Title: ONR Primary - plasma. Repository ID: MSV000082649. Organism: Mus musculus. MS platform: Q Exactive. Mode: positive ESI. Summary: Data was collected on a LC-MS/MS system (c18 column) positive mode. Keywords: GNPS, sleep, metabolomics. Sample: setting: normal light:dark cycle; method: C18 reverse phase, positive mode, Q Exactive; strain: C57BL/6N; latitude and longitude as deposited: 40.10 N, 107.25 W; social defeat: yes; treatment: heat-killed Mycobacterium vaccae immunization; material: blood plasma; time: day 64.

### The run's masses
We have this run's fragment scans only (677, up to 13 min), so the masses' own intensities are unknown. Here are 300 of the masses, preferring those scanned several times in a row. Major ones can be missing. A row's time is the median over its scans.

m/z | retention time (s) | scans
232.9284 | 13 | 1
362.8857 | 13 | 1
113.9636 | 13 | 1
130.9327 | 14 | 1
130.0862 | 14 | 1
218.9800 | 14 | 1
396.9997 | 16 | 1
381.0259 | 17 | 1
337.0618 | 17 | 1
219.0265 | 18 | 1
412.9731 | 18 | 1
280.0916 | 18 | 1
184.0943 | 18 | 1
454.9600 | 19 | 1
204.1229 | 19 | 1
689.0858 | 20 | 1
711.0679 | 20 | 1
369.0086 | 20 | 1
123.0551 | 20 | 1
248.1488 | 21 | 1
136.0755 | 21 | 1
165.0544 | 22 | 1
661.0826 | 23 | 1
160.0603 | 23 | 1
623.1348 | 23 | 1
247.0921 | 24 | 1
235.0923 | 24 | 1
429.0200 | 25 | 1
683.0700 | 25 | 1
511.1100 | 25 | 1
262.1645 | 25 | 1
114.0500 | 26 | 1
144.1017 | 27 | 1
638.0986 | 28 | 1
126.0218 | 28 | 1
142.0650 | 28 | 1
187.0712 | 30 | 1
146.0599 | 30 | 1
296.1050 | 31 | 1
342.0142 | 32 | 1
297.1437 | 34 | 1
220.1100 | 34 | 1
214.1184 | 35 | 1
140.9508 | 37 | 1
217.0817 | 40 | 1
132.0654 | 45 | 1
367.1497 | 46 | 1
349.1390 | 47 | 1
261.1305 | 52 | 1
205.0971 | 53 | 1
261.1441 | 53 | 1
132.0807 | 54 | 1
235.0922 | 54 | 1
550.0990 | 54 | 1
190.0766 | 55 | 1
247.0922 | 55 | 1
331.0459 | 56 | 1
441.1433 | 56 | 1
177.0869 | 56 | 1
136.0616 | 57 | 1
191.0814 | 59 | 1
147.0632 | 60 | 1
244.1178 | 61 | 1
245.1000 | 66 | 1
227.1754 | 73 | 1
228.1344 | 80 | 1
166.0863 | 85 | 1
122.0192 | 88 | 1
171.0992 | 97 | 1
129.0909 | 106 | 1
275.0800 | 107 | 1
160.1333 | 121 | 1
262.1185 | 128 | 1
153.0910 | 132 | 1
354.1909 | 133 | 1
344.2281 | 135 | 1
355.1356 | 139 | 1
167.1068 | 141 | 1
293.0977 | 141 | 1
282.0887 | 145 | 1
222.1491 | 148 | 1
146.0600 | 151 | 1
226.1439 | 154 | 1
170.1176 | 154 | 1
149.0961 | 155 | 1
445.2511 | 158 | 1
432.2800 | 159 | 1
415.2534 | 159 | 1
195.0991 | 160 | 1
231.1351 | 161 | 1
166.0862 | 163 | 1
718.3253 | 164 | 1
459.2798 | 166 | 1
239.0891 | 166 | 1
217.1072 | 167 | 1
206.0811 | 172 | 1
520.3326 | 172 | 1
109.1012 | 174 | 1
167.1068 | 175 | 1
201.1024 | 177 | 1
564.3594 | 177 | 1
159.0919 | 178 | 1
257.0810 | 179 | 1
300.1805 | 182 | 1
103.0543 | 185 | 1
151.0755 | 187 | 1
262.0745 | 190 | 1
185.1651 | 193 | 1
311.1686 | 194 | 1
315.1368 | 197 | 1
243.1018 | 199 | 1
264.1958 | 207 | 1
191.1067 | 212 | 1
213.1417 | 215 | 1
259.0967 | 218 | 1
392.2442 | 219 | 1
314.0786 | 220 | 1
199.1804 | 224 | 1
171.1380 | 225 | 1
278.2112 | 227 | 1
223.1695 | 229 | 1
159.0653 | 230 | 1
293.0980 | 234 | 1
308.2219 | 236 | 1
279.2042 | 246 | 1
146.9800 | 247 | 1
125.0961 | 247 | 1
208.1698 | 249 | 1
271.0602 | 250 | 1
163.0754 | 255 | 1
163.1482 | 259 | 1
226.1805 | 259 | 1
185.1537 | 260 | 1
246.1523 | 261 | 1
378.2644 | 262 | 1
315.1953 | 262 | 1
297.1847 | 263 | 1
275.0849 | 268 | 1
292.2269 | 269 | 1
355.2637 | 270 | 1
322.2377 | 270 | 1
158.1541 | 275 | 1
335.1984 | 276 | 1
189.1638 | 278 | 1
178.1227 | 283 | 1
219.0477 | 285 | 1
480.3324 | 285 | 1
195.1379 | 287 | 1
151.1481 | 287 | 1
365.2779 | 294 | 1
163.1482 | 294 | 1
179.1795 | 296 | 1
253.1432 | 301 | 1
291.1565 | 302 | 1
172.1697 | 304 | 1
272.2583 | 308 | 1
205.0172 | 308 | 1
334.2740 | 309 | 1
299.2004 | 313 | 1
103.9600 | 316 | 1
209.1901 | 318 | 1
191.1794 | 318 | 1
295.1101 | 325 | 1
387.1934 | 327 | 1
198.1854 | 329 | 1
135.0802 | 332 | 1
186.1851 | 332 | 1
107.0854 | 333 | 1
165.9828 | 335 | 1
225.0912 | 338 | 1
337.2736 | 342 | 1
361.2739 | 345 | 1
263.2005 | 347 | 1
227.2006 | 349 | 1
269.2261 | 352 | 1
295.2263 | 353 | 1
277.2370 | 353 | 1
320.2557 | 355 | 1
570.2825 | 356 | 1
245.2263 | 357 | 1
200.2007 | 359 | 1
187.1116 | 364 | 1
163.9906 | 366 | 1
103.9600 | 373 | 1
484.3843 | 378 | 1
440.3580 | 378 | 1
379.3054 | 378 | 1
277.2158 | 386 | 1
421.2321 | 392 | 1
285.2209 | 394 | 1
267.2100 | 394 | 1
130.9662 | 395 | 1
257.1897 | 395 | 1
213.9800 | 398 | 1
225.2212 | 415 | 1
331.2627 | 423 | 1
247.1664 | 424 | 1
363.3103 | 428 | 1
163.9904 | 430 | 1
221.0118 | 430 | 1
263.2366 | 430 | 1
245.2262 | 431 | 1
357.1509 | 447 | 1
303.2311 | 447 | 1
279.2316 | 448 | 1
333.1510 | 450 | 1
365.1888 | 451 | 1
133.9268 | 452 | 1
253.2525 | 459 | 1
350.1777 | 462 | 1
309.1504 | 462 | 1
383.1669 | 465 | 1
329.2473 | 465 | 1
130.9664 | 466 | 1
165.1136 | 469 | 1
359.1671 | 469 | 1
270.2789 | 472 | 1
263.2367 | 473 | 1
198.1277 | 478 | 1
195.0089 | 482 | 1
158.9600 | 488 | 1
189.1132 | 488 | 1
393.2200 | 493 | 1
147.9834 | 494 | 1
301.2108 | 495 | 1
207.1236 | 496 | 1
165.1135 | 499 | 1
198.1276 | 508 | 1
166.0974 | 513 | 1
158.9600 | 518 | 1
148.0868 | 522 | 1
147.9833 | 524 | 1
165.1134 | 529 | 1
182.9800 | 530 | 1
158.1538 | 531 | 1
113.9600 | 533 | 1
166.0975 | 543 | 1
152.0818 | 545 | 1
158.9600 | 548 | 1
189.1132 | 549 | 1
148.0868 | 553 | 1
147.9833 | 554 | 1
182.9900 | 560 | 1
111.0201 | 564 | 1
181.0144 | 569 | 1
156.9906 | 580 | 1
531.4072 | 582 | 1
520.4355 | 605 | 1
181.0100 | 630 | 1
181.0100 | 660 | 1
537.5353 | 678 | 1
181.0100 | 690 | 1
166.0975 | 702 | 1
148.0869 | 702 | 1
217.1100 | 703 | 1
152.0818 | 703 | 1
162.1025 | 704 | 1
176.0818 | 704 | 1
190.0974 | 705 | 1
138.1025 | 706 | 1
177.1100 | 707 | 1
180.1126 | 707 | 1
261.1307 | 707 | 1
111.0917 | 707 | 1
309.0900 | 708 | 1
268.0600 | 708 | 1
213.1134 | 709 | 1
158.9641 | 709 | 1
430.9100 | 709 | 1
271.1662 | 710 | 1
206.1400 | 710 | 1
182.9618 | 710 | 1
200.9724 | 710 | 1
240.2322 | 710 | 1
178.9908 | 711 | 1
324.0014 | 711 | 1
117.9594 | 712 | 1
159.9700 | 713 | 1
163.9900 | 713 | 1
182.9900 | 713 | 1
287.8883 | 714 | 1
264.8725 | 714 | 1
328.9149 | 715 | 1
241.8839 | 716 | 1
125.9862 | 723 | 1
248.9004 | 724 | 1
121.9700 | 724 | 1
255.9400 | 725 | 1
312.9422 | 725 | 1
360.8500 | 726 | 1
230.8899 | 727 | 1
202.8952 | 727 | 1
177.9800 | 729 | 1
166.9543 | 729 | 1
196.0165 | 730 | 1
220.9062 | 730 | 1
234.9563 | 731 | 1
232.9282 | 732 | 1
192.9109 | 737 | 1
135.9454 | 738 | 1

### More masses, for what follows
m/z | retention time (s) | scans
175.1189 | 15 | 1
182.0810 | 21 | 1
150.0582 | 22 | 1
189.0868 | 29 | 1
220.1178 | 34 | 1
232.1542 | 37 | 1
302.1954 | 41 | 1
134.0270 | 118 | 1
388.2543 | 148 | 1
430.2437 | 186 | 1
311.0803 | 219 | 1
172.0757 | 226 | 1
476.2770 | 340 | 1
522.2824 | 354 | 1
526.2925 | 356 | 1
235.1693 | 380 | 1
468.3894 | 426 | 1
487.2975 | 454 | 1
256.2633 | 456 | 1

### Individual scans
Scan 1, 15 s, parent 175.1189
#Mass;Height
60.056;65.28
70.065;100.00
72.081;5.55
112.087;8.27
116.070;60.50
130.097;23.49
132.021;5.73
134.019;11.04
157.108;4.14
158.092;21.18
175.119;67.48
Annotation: Level 2: Arginine | C6H14N4O2 | [M+H]+ | NC(N)=NCCCC(N)C(=O)O. Belongs to Organic acids and derivatives > Carboxylic acids and derivatives.
Annotated peaks:
70.065 C4H8N+ loss of C2H7N3O2
72.081 C4H10N+ loss of C2H5N3O2
112.087 C5H10N3+ loss of CH5NO2
116.070 C5H10NO2+ (piece *CCCC(N)C(=O)O)
130.097 C5H12N3O+ loss of CH3NO
157.108 C6H13N4O+ loss of H2O
158.092 C6H12N3O2+ loss of NH3
175.119 precursor

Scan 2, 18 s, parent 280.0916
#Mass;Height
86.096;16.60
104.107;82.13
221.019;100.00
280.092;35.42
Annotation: [M+Na]+ of C8H20NO6P: Glycero-3-phosphocholine, C[N+](C)(C)CCOP(=O)([O-])OCC(O)CO. Class: Glycerophospholipids.
Structure candidates for C8H20NO6P [M+Na]+, most likely first:
Glycero-3-phosphocholine, C[N+](C)(C)CCOP(=O)([O-])OCC(O)CO, p=98%
something else, p=2%
Annotated peaks:
86.096 C5H12N+ loss of C3H8NaO6P
104.107 C5H14NO+ choline
221.019 C5H11NaO6P+ (piece *CCOP(=O)([O-])OCC(O)CO)
280.092 precursor

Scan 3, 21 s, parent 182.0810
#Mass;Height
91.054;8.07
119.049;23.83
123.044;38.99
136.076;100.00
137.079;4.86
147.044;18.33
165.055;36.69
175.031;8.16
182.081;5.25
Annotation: Level 2: Tyrosine | C9H11NO3 | [M+H]+ | NC(Cc1ccc(O)cc1)C(=O)O. Class: Carboxylic acids and derivatives.
Annotated peaks:
91.054 C7H7+ loss of C2H5NO3
119.049 C8H7O+ loss of CH5NO2
123.044 C7H7O2+ loss of C2H5NO
136.076 C8H10NO+ loss of CH2O2
147.044 C9H7O2+ loss of H2O + NH3
165.055 C9H9O3+ loss of NH3
182.081 precursor

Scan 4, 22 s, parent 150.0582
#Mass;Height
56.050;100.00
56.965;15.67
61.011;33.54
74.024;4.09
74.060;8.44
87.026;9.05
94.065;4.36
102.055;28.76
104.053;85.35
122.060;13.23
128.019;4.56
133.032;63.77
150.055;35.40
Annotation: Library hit: Methionine; C5H11NO2S; [M+H]+; CSCCC(N)C(=O)O. (Organic acids and derivatives / Carboxylic acids and derivatives).
Annotated peaks:
56.050 C3H6N+ loss of C2H6O2S
61.011 C2H5S+ loss of C3H7NO2
74.024 C2H4NO2+ loss of C3H8S
74.060 C3H8NO+ loss of C2H4OS
87.026 C4H7S+ loss of CH5NO2
102.055 C4H8NO2+ loss of CH4S
104.053 C4H10NS+ loss of CH2O2
133.032 C5H9O2S+ loss of NH3

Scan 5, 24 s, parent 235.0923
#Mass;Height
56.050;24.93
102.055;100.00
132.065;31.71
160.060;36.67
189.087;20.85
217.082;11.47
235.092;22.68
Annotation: [M+H]+ of C8H14N2O6, probably Ethylenediaminetriacetic acid, O=C(O)CNCCN(CC(=O)O)CC(=O)O. Class: Carboxylic acids and derivatives.
Structure candidates for C8H14N2O6 [M+H]+, most likely first:
Ethylenediaminetriacetic acid, O=C(O)CNCCN(CC(=O)O)CC(=O)O, p=71%
something else, p=29%
Annotated peaks:
56.050 C3H6N+ loss of C5H9NO6
102.055 C4H8NO2+ (piece *CCNCC(=O)O)
132.065 C5H10NO3+ loss of C3H5NO3
160.060 C6H10NO4+ (piece *CCN(CC(=O)O)CC(=O)O)
189.087 C7H13N2O4+ loss of CH2O2
217.082 C8H13N2O5+ loss of H2O
235.092 precursor

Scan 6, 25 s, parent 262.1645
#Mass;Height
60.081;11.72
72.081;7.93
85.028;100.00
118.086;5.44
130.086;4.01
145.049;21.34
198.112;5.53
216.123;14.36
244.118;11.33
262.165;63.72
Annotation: [M+H]+ of CAR 5:0;O, C12H23NO5 (rule-based lipid annotation).
Annotated peaks:
60.081 C3H10N+
72.081 C4H10N+ loss of C8H14O5
85.028 C4H5O2+ loss of C8H19NO3
118.086 C5H12NO2+ loss of C7H12O3
130.086 C6H12NO2+ loss of C6H12O3
145.049 C6H9O4+ loss of C6H15NO
198.112 C10H16NO3+
216.123 C10H18NO4+ loss of C2H6O
262.165 precursor

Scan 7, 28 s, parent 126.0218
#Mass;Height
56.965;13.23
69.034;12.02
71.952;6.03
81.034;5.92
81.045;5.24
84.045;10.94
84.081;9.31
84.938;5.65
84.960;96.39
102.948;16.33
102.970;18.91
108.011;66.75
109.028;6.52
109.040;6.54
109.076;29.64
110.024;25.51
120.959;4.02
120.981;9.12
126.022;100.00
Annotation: [M+H]+ of C2H7NO3S: Taurine, NCCS(=O)(=O)O. Some main peaks are unassigned, so the spectrum may be mixed.

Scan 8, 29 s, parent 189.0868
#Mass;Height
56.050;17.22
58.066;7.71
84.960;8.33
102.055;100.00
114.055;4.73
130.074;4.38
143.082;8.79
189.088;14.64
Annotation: [M+H]+ of C7H12N2O4; best candidate, uncertain: 2-[3-(carboxymethyl)imidazolidin-1-yl]acetic acid, O=C(O)CN1CCN(CC(=O)O)C1. Class: Carboxylic acids and derivatives.
Structure candidates for C7H12N2O4 [M+H]+, most likely first:
2-[3-(carboxymethyl)imidazolidin-1-yl]acetic acid, O=C(O)CN1CCN(CC(=O)O)C1, p=62%
something else, p=38%
Annotated peaks:
56.050 C3H6N+ loss of C4H7NO4
58.066 C3H8N+ loss of C4H5NO4
102.055 C4H8NO2+ loss of C3H5NO2
114.055 C5H8NO2+ loss of C2H5NO2
143.082 C6H11N2O2+ loss of CH2O2
189.088 precursor

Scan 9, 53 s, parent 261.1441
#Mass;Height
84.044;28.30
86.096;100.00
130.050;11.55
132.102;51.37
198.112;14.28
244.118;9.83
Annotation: gamma-Glutamylleucine, C11H20N2O5, [M+H]+, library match (level 2). SMILES C(CC(N)C(=O)O)C(O)=NC(CC(C)C)C(=O)O No standard was run, so an isomer is possible. Compound class: Organic acids and derivatives / Carboxylic acids and derivatives.
Annotated peaks:
84.044 C4H6NO+ loss of C7H15NO4
86.096 C5H12N+ loss of C6H9NO5
130.050 C5H8NO3+ loss of C6H13NO2
132.102 C6H14NO2+ loss of C5H7NO3
198.112 C10H16NO3+ loss of CH5NO2
244.118 C11H18NO5+ loss of NH3

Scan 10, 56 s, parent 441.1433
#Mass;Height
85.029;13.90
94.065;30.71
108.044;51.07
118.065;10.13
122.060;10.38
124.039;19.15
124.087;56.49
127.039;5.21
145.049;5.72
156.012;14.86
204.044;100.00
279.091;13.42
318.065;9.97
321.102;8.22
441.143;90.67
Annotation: [M+H]+ of C18H24N4O7S, probably Cc1cc(C)nc(NS(=O)(=O)c2ccc(NC3OC(CO)C(O)C(O)C3O)cc2)n1. Class: Benzene and substituted derivatives.
Structure candidates for C18H24N4O7S [M+H]+, most likely first:
Cc1cc(C)nc(NS(=O)(=O)c2ccc(NC3OC(CO)C(O)C(O)C3O)cc2)n1, p=72%
something else, p=28%
Annotated peaks:
85.029 C4H5O2+
94.065 C6H8N+
108.044 C6H6NO+
118.065 C8H8N+
122.060 C7H8NO+
124.039 C6H6NO2+
124.087 C6H10N3+ (piece *Nc1nc(C)cc(C)n1)
127.039 C6H7O3+
145.049 C6H9O4+
156.012 C6H6NO2S+
279.091 C12H15N4O2S+ (piece *Nc1ccc(S(=O)(=O)Nc2nc(C)cc(C)n2)cc1)
318.065 C12H16NO7S+ (piece *S(=O)(=O)c1ccc(NC2OC(CO)C(O)C(O)C2O)cc1)
321.102 C14H17N4O3S+ loss of C4H8O4
441.143 precursor

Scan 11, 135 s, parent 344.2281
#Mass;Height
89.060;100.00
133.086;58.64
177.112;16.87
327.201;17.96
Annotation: [M+NH4]+ of C14H30O8: heptaethylene glycol, OCCOCCOCCOCCOCCOCCOCCO. Class: Organooxygen compounds.
Structure candidates for C14H30O8 [M+NH4]+, most likely first:
heptaethylene glycol, OCCOCCOCCOCCOCCOCCOCCO, p=95%
something else, p=5%
Annotated peaks:
89.060 C4H9O2+ (piece *CCOCCO)
133.086 C6H13O3+ (piece *CCOCCOCCO)
177.112 C8H17O4+ (piece *CCOCCOCCOCCO)
327.201 C14H31O8+ loss of NH3

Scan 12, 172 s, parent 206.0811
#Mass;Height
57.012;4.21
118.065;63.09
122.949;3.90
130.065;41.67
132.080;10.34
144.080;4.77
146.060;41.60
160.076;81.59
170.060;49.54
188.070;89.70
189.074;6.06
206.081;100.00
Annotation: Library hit: Indolelactic acid; C11H11NO3; [M+H]+; O=C(O)C(O)Cc1c[nH]c2ccccc12. (Organoheterocyclic compounds / Indoles and derivatives).
Annotated peaks:
118.065 C8H8N+ (piece *c1c[nH]c2ccccc12)
130.065 C9H8N+ indolylmethyl (quinolinium)
132.080 C9H10N+ (piece *Cc1c[nH]c2ccccc12)
144.080 C10H10N+ loss of CH2O3
146.060 C9H8NO+ loss of C2H4O2
160.076 C10H10NO+ loss of CH2O2
170.060 C11H8NO+ loss of 2 H2O
188.070 C11H10NO2+ loss of H2O
206.081 precursor

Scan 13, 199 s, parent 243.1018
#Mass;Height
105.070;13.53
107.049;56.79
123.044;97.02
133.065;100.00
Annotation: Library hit: Equol; C15H14O3; [M+H]+; Oc1ccc(C2COc3cc(O)ccc3C2)cc1. (Isoflavonoids).
Annotated peaks:
105.070 C8H9+ loss of C7H6O3
107.049 C7H7O+ hydroxybenzyl
123.044 C7H7O2+ loss of C8H8O
133.065 C9H9O+ loss of C6H6O2

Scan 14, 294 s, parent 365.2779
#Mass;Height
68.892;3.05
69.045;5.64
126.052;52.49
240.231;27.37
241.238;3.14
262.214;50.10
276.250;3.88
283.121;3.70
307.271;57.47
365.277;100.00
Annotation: [M+Na]+ of C19H38N2O3: Lauramidopropyl betaine, CCCCCCCCCCCC(=O)NCCC[N+](C)(C)CC(=O)[O-], or an isomer much like it. Class: Carboxylic acids and derivatives.
Annotated peaks:
69.045 C3H5N2+
126.052 C4H9NNaO2+
240.231 C15H30NO+ loss of C4H8NNaO2
262.214 C15H29NNaO+ loss of C4H9NO2
307.271 C17H36N2NaO+ loss of C2H2O2
365.277 precursor

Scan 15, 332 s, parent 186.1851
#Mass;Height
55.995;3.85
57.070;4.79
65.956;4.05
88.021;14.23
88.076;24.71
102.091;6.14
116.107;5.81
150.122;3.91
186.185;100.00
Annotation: Tentatively undecanamide, CCCCCCCCCCC(N)=O or a related isomer (C11H23NO, [M+H]+).
Annotated peaks:
57.070 C4H9+ loss of C7H15NO
88.076 C4H10NO+ loss of C7H14
102.091 C5H12NO+ loss of C6H12
116.107 C6H14NO+ loss of C5H10
186.185 precursor

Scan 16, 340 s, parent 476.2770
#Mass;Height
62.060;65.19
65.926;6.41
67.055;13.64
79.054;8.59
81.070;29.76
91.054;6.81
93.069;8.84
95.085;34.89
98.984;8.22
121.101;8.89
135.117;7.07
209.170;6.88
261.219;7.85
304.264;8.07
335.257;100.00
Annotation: lysophosphatidylethanolamine; LPE 18:3; C23H42NO7P; [M+H]+.
Annotated peaks:
62.060 C2H8NO+
67.055 C5H7+
79.054 C6H7+
81.070 C6H9+
91.054 C7H7+
93.069 C7H9+
95.085 C7H11+
98.984 H4O4P+
121.101 C9H13+
135.117 C10H15+
304.264 C20H34NO+ loss of C3H9O6P

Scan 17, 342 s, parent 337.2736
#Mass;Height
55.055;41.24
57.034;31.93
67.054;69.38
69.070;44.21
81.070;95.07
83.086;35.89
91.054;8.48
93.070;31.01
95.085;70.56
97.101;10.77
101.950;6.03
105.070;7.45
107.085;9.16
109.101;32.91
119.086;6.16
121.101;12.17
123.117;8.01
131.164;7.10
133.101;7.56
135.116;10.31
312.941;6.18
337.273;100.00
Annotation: Tentatively the lipid MG 18:2 (C21H38O4, [M+H-H2O]+).
Annotated peaks:
55.055 C4H7+
57.034 C3H5O+
67.054 C5H7+
69.070 C5H9+
81.070 C6H9+
83.086 C6H11+
91.054 C7H7+
93.070 C7H9+
95.085 C7H11+
97.101 C7H13+
105.070 C8H9+
107.085 C8H11+
109.101 C8H13+
119.086 C9H11+
121.101 C9H13+
123.117 C9H15+
133.101 C10H13+
135.116 C10H15+
337.273 precursor

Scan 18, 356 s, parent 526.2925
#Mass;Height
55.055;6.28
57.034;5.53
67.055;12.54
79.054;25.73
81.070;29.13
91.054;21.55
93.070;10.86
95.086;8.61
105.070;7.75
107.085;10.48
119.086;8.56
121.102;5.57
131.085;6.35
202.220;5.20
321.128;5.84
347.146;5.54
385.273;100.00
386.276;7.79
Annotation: lysophosphatidylethanolamine; LPE 22:6; C27H44NO7P; [M+H]+.
Annotated peaks:
55.055 C4H7+
57.034 C3H5O+
67.055 C5H7+
79.054 C6H7+
81.070 C6H9+
91.054 C7H7+
93.070 C7H9+
95.086 C7H11+
105.070 C8H9+
107.085 C8H11+
119.086 C9H11+
121.102 C9H13+
131.085 C10H11+
385.273 C25H37O3+ loss of C2H8NO4P

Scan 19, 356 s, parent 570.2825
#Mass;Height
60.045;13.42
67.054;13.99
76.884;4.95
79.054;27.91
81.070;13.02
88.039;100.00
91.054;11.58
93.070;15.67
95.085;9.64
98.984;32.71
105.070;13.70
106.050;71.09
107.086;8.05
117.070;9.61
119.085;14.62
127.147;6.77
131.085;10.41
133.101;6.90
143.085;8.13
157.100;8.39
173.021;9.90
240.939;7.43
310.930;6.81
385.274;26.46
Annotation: Tentatively the lipid LPS 22:6 (C28H44NO9P, [M+H]+).
Annotated peaks:
60.045 C2H6NO+
67.054 C5H7+
79.054 C6H7+
81.070 C6H9+
88.039 C3H6NO2+
91.054 C7H7+
93.070 C7H9+
95.085 C7H11+
98.984 H4O4P+
105.070 C8H9+
106.050 C3H8NO3+
107.086 C8H11+
117.070 C9H9+
119.085 C9H11+
131.085 C10H11+
133.101 C10H13+
143.085 C11H11+
157.100 C12H13+
173.021 C3H10O6P+
385.274 C25H37O3+ loss of C3H8NO6P

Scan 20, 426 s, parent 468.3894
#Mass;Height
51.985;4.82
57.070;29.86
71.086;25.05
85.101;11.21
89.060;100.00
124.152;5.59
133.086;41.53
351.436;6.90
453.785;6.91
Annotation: Tentatively Hexaethylene glycol monododecyl ether, CCCCCCCCCCCCOCCOCCOCCOCCOCCOCCO or a related isomer (C24H50O7, [M+NH4]+). Class: Organooxygen compounds.
Annotated peaks:
57.070 C4H9+
71.086 C5H11+
85.101 C6H13+

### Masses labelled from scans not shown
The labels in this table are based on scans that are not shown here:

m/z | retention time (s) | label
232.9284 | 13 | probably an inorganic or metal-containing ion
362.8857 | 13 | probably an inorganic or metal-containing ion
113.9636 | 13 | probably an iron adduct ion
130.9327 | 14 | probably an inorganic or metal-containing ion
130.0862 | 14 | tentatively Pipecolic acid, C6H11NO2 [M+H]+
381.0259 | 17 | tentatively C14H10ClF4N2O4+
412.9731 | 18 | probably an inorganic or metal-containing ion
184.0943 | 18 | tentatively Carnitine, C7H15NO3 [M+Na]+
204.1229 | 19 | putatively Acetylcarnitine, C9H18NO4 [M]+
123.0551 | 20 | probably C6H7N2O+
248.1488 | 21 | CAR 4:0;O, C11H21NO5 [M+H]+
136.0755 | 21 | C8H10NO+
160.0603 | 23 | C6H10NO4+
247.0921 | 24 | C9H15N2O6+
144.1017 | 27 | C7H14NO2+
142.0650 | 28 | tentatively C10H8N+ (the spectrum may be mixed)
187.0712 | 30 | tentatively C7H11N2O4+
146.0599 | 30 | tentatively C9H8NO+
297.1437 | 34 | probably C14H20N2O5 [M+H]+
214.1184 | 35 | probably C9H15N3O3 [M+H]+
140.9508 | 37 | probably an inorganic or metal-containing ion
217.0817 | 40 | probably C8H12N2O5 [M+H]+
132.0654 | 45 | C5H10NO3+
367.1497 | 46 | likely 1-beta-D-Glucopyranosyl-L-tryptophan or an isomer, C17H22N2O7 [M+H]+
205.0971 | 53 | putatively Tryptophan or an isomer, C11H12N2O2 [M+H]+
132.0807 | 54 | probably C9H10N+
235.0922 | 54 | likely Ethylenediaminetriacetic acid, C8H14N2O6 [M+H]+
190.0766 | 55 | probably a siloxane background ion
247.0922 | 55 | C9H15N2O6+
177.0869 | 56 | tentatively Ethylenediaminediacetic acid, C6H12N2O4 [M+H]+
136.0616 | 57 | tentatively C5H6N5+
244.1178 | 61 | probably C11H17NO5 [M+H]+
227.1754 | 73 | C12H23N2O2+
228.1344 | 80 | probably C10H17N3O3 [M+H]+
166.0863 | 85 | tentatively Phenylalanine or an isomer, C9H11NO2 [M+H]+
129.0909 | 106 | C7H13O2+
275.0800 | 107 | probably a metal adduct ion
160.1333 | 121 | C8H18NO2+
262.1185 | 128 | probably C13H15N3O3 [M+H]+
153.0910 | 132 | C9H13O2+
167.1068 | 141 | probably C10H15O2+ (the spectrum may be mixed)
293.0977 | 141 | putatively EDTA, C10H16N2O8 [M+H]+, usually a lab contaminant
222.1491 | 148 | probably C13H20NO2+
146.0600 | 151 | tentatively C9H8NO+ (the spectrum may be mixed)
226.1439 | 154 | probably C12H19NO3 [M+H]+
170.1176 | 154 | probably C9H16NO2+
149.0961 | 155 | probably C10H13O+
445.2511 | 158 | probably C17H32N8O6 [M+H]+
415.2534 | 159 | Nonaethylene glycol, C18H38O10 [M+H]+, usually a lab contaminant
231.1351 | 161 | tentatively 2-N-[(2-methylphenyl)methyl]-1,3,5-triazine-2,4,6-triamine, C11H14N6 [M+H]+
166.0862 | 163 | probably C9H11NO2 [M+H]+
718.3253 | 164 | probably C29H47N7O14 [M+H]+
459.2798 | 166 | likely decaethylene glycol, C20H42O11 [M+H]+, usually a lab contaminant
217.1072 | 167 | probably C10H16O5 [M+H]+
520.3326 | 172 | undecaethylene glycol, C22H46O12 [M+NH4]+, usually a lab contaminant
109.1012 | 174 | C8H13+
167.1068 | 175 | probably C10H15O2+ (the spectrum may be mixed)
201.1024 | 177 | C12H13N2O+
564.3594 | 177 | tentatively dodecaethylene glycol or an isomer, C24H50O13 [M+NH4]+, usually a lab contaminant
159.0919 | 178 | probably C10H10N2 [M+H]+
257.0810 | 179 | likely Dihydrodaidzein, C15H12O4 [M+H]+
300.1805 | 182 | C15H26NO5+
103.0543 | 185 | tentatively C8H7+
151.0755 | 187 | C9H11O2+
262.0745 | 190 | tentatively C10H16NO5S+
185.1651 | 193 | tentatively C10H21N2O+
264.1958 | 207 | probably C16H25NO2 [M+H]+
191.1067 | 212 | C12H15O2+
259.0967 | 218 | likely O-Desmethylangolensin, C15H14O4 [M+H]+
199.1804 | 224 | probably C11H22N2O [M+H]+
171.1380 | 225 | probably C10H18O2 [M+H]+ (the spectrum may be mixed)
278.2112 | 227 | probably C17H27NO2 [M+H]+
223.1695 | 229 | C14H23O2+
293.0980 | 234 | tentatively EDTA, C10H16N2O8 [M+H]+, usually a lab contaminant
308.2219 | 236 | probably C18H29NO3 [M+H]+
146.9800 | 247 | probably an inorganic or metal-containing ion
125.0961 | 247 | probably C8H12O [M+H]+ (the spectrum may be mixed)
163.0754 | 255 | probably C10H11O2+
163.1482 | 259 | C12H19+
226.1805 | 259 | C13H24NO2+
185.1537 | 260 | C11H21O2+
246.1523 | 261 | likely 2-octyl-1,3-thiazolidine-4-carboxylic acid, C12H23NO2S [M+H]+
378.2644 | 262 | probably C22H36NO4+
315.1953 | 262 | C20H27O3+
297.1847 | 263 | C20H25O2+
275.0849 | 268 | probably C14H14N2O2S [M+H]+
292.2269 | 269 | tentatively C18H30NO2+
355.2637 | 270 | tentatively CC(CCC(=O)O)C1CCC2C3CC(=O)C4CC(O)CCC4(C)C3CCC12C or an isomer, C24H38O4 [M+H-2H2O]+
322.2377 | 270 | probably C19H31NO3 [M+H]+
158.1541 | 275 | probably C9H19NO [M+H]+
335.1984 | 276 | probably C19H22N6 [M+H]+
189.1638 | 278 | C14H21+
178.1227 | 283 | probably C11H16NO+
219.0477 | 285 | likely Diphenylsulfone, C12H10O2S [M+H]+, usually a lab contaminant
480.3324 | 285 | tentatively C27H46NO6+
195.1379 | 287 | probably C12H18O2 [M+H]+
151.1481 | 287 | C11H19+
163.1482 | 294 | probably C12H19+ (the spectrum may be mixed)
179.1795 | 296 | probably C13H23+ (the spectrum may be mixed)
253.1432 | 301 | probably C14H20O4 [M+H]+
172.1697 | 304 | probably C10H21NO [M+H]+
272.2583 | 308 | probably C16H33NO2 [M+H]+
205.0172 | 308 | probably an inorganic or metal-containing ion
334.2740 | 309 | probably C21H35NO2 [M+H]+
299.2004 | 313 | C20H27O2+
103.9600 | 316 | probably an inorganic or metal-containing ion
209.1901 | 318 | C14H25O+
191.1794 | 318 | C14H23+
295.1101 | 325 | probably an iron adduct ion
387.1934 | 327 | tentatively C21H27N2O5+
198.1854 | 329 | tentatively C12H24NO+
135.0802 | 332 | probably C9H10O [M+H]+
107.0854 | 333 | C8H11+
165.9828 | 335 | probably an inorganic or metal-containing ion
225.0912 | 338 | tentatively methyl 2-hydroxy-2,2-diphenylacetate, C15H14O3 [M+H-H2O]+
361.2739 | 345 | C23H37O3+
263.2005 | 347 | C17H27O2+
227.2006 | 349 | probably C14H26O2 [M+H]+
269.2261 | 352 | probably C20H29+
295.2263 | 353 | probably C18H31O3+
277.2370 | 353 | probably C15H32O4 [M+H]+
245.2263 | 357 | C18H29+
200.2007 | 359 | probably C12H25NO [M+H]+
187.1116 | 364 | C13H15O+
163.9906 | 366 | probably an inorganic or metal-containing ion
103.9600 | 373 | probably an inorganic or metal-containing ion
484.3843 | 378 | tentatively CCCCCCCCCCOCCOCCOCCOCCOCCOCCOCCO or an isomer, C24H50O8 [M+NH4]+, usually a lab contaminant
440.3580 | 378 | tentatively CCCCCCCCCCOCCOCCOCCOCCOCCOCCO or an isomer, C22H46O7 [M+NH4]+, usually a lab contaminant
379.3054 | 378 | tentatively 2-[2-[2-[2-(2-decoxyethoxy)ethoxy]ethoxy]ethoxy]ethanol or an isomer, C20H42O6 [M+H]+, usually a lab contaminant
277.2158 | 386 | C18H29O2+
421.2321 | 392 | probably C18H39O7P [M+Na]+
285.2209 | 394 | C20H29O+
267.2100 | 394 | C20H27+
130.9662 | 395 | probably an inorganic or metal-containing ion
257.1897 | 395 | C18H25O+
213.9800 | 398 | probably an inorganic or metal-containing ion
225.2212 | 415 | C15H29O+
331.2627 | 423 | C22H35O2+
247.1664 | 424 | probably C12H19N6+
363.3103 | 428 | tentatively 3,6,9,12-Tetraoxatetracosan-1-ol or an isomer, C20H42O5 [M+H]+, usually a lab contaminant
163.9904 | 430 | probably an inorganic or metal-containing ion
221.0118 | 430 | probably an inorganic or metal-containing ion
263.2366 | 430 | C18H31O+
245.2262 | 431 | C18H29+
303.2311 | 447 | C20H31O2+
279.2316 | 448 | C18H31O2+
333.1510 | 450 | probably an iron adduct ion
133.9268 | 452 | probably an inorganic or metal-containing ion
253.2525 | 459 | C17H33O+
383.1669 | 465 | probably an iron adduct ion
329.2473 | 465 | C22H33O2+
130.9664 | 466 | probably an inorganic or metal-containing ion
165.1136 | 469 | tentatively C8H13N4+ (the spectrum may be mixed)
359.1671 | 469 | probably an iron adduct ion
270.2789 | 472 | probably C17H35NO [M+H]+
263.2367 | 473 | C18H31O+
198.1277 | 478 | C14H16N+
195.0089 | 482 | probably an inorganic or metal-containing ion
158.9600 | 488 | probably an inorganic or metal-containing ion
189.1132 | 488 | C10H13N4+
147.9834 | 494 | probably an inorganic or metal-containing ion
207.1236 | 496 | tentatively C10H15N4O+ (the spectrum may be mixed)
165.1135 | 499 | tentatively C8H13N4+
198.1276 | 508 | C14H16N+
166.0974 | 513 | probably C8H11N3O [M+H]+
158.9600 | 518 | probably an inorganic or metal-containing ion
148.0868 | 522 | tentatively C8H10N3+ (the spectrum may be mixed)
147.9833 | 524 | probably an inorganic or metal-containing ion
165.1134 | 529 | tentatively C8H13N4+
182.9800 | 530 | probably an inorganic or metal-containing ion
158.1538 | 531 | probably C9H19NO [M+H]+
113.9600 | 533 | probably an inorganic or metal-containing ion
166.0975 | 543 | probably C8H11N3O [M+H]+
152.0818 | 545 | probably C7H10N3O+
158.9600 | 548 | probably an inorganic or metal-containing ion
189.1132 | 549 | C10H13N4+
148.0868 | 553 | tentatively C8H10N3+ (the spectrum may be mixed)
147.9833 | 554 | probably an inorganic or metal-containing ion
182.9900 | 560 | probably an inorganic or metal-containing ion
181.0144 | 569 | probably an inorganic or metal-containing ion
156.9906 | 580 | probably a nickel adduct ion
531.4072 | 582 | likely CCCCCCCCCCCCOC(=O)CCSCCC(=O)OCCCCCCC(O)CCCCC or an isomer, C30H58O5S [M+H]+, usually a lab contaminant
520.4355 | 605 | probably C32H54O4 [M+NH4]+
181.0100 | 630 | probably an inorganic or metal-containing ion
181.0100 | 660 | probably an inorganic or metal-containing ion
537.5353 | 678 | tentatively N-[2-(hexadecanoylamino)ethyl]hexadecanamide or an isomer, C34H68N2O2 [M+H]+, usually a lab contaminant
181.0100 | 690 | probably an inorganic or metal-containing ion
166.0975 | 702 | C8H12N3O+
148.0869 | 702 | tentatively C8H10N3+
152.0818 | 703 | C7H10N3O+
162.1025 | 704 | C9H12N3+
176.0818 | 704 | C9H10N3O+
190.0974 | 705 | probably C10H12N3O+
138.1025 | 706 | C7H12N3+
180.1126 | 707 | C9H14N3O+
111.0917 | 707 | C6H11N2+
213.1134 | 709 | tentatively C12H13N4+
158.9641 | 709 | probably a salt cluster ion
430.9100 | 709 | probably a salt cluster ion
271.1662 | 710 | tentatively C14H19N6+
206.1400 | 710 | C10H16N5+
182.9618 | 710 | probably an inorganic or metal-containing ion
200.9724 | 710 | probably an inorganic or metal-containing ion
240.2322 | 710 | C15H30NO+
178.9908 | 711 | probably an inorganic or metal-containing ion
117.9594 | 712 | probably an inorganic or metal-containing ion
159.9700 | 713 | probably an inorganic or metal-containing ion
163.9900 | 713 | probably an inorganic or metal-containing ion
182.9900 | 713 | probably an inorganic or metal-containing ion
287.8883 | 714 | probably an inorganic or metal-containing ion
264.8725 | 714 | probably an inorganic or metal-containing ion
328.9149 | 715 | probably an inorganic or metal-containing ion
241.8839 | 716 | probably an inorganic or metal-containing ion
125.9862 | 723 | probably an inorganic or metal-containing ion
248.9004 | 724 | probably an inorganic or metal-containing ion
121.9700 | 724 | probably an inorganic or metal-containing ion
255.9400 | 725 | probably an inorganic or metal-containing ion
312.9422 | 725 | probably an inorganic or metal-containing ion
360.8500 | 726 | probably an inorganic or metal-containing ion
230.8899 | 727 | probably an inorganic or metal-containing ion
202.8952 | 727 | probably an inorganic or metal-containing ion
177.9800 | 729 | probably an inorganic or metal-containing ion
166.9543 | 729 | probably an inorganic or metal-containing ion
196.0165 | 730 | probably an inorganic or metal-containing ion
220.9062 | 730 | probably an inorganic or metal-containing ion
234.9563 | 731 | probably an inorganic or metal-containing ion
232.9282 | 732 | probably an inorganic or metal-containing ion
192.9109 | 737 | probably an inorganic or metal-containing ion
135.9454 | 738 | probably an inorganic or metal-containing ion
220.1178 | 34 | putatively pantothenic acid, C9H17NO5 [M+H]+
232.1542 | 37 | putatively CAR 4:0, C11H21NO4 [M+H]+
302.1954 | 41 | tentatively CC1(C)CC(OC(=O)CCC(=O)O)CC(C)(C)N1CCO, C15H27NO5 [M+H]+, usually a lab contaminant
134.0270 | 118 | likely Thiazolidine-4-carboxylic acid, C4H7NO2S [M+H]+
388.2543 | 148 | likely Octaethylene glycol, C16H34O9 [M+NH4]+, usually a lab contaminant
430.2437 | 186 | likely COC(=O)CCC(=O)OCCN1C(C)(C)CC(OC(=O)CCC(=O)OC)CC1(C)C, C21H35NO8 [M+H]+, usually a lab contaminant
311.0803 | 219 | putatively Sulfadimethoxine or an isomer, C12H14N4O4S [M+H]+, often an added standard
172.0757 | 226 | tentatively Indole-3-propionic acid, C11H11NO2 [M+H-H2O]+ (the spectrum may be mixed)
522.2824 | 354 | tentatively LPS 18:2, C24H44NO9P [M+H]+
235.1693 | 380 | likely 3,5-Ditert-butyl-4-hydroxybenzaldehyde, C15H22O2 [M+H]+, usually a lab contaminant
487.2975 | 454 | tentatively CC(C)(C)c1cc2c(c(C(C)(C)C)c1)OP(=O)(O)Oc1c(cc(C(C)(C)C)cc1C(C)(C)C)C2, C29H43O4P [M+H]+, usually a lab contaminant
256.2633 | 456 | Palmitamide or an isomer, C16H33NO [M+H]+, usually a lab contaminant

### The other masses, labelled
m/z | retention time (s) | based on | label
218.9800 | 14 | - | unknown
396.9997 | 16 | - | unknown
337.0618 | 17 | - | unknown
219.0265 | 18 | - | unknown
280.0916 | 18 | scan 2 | Glycero-3-phosphocholine, C8H20NO6P [M+Na]+
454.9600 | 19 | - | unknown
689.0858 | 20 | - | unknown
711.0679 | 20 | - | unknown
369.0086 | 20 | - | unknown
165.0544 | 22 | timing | probably [M+H-NH3]+ of the molecule that gives 182.0810 (putatively Tyrosine)
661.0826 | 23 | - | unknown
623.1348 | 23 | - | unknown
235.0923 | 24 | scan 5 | likely Ethylenediaminetriacetic acid, C8H14N2O6 [M+H]+
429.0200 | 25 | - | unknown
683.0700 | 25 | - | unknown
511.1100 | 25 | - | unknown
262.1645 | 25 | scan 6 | CAR 5:0;O, C12H23NO5 [M+H]+
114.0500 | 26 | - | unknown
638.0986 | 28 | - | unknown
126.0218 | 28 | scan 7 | likely Taurine, C2H7NO3S [M+H]+ (the spectrum may be mixed)
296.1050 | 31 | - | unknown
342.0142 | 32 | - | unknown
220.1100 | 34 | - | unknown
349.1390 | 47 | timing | probably [M+H-H2O]+ of the molecule that gives 367.1497 (likely 1-beta-D-Glucopyranosyl-L-tryptophan or an isomer)
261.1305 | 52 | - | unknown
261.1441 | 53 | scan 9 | putatively gamma-Glutamylleucine or an isomer, C11H20N2O5 [M+H]+
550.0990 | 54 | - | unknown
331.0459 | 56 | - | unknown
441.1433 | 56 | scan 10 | likely Cc1cc(C)nc(NS(=O)(=O)c2ccc(NC3OC(CO)C(O)C(O)C3O)cc2)n1, C18H24N4O7S [M+H]+
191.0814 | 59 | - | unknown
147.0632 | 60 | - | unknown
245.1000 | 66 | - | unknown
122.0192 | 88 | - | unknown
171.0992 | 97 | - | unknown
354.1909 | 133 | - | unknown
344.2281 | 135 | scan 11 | heptaethylene glycol, C14H30O8 [M+NH4]+, usually a lab contaminant
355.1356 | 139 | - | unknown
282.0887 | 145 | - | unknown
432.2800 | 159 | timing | probably [M+NH4]+ of the molecule that gives 415.2534 (Nonaethylene glycol), usually a lab contaminant
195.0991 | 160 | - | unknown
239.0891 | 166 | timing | probably [M+Na]+ of the molecule that gives 217.1072 (C10H16O5)
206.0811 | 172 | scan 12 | putatively Indolelactic acid, C11H11NO3 [M+H]+
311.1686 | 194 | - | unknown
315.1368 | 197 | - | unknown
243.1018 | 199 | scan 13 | putatively Equol, C15H14O3 [M+H]+
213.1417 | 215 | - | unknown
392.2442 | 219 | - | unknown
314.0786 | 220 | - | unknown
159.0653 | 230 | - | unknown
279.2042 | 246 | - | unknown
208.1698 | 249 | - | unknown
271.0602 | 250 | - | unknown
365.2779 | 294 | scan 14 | Lauramidopropyl betaine or an isomer, C19H38N2O3 [M+Na]+, usually a lab contaminant
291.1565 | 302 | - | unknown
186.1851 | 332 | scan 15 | tentatively undecanamide or an isomer, C11H23NO [M+H]+
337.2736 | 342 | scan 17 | tentatively MG 18:2, C21H38O4 [M+H-H2O]+
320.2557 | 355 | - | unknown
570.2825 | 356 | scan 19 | tentatively LPS 22:6, C28H44NO9P [M+H]+
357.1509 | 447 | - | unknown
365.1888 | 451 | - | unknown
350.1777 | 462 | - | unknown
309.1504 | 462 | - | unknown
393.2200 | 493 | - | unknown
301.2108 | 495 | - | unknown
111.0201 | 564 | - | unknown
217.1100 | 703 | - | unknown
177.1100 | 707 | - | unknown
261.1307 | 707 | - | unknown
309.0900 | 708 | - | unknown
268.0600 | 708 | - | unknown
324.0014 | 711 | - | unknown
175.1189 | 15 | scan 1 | putatively Arginine, C6H14N4O2 [M+H]+
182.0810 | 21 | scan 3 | putatively Tyrosine, C9H11NO3 [M+H]+
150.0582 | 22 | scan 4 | putatively Methionine, C5H11NO2S [M+H]+
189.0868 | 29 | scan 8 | tentatively 2-[3-(carboxymethyl)imidazolidin-1-yl]acetic acid, C7H12N2O4 [M+H]+
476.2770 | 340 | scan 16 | LPE 18:3, C23H42NO7P [M+H]+
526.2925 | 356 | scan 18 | LPE 22:6, C27H44NO7P [M+H]+
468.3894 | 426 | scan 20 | tentatively Hexaethylene glycol monododecyl ether or an isomer, C24H50O7 [M+NH4]+, usually a lab contaminant

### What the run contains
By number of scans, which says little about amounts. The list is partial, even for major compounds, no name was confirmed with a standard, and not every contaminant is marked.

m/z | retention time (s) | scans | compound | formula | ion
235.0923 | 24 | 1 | likely Ethylenediaminetriacetic acid | C8H14N2O6 | [M+H]+
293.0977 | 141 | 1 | putatively EDTA, usually a lab contaminant | C10H16N2O8 | [M+H]+
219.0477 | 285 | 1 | likely Diphenylsulfone, usually a lab contaminant | C12H10O2S | [M+H]+
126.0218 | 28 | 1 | likely Taurine (the spectrum may be mixed) | C2H7NO3S | [M+H]+
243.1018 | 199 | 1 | putatively Equol | C15H14O3 | [M+H]+
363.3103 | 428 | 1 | tentatively 3,6,9,12-Tetraoxatetracosan-1-ol or an isomer, usually a lab contaminant | C20H42O5 | [M+H]+
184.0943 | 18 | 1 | tentatively Carnitine | C7H15NO3 | [M+Na]+
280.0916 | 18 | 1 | Glycero-3-phosphocholine | C8H20NO6P | [M+Na]+
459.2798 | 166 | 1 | likely decaethylene glycol, usually a lab contaminant | C20H42O11 | [M+H]+
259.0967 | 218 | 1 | likely O-Desmethylangolensin | C15H14O4 | [M+H]+
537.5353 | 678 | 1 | tentatively N-[2-(hexadecanoylamino)ethyl]hexadecanamide or an isomer, usually a lab contaminant | C34H68N2O2 | [M+H]+
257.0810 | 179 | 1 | likely Dihydrodaidzein | C15H12O4 | [M+H]+
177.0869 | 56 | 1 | tentatively Ethylenediaminediacetic acid | C6H12N2O4 | [M+H]+
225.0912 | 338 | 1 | tentatively methyl 2-hydroxy-2,2-diphenylacetate | C15H14O3 | [M+H-H2O]+
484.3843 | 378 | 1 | tentatively CCCCCCCCCCOCCOCCOCCOCCOCCOCCOCCO or an isomer, usually a lab contaminant | C24H50O8 | [M+NH4]+
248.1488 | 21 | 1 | CAR 4:0;O | C11H21NO5 | [M+H]+
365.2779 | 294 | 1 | Lauramidopropyl betaine or an isomer, usually a lab contaminant | C19H38N2O3 | [M+Na]+
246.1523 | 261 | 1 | likely 2-octyl-1,3-thiazolidine-4-carboxylic acid | C12H23NO2S | [M+H]+
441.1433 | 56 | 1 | likely Cc1cc(C)nc(NS(=O)(=O)c2ccc(NC3OC(CO)C(O)C(O)C3O)cc2)n1 | C18H24N4O7S | [M+H]+
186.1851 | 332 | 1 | tentatively undecanamide or an isomer | C11H23NO | [M+H]+
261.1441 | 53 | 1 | putatively gamma-Glutamylleucine or an isomer | C11H20N2O5 | [M+H]+
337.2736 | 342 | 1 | tentatively MG 18:2 | C21H38O4 | [M+H-H2O]+
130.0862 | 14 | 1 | tentatively Pipecolic acid | C6H11NO2 | [M+H]+
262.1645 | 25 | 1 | CAR 5:0;O | C12H23NO5 | [M+H]+
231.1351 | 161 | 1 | tentatively 2-N-[(2-methylphenyl)methyl]-1,3,5-triazine-2,4,6-triamine | C11H14N6 | [M+H]+
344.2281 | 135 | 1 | heptaethylene glycol, usually a lab contaminant | C14H30O8 | [M+NH4]+
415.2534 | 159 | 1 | Nonaethylene glycol, usually a lab contaminant | C18H38O10 | [M+H]+
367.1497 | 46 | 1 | likely 1-beta-D-Glucopyranosyl-L-tryptophan or an isomer | C17H22N2O7 | [M+H]+
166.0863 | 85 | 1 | tentatively Phenylalanine or an isomer | C9H11NO2 | [M+H]+
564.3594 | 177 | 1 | tentatively dodecaethylene glycol or an isomer, usually a lab contaminant | C24H50O13 | [M+NH4]+
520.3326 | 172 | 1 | undecaethylene glycol, usually a lab contaminant | C22H46O12 | [M+NH4]+
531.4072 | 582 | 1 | likely CCCCCCCCCCCCOC(=O)CCSCCC(=O)OCCCCCCC(O)CCCCC or an isomer, usually a lab contaminant | C30H58O5S | [M+H]+
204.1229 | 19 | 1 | putatively Acetylcarnitine | C9H18NO4 | [M]+
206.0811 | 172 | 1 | putatively Indolelactic acid | C11H11NO3 | [M+H]+
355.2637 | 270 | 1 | tentatively CC(CCC(=O)O)C1CCC2C3CC(=O)C4CC(O)CCC4(C)C3CCC12C or an isomer | C24H38O4 | [M+H-2H2O]+
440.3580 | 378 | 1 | tentatively CCCCCCCCCCOCCOCCOCCOCCOCCOCCO or an isomer, usually a lab contaminant | C22H46O7 | [M+NH4]+
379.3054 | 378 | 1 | tentatively 2-[2-[2-[2-(2-decoxyethoxy)ethoxy]ethoxy]ethoxy]ethanol or an isomer, usually a lab contaminant | C20H42O6 | [M+H]+
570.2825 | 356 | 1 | tentatively LPS 22:6 | C28H44NO9P | [M+H]+
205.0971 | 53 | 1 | putatively Tryptophan or an isomer | C11H12N2O2 | [M+H]+
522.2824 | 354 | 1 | tentatively LPS 18:2 | C24H44NO9P | [M+H]+
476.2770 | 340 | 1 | LPE 18:3 | C23H42NO7P | [M+H]+
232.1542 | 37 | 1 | putatively CAR 4:0 | C11H21NO4 | [M+H]+
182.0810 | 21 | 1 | putatively Tyrosine | C9H11NO3 | [M+H]+
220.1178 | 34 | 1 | putatively pantothenic acid | C9H17NO5 | [M+H]+
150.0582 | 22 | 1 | putatively Methionine | C5H11NO2S | [M+H]+
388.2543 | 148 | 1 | likely Octaethylene glycol, usually a lab contaminant | C16H34O9 | [M+NH4]+
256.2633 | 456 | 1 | Palmitamide or an isomer, usually a lab contaminant | C16H33NO | [M+H]+
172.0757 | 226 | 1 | tentatively Indole-3-propionic acid (the spectrum may be mixed) | C11H11NO2 | [M+H-H2O]+
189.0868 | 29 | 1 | tentatively 2-[3-(carboxymethyl)imidazolidin-1-yl]acetic acid | C7H12N2O4 | [M+H]+
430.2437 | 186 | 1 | likely COC(=O)CCC(=O)OCCN1C(C)(C)CC(OC(=O)CCC(=O)OC)CC1(C)C, usually a lab contaminant | C21H35NO8 | [M+H]+
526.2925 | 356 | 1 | LPE 22:6 | C27H44NO7P | [M+H]+
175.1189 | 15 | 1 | putatively Arginine | C6H14N4O2 | [M+H]+
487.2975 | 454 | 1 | tentatively CC(C)(C)c1cc2c(c(C(C)(C)C)c1)OP(=O)(O)Oc1c(cc(C(C)(C)C)cc1C(C)(C)C)C2, usually a lab contaminant | C29H43O4P | [M+H]+
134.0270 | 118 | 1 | likely Thiazolidine-4-carboxylic acid | C4H7NO2S | [M+H]+
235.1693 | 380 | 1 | likely 3,5-Ditert-butyl-4-hydroxybenzaldehyde, usually a lab contaminant | C15H22O2 | [M+H]+
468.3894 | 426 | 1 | tentatively Hexaethylene glycol monododecyl ether or an isomer, usually a lab contaminant | C24H50O7 | [M+NH4]+
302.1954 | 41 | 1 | tentatively CC1(C)CC(OC(=O)CCC(=O)O)CC(C)(C)N1CCO, usually a lab contaminant | C15H27NO5 | [M+H]+
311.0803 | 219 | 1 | putatively Sulfadimethoxine or an isomer, often an added standard | C12H14N4O4S | [M+H]+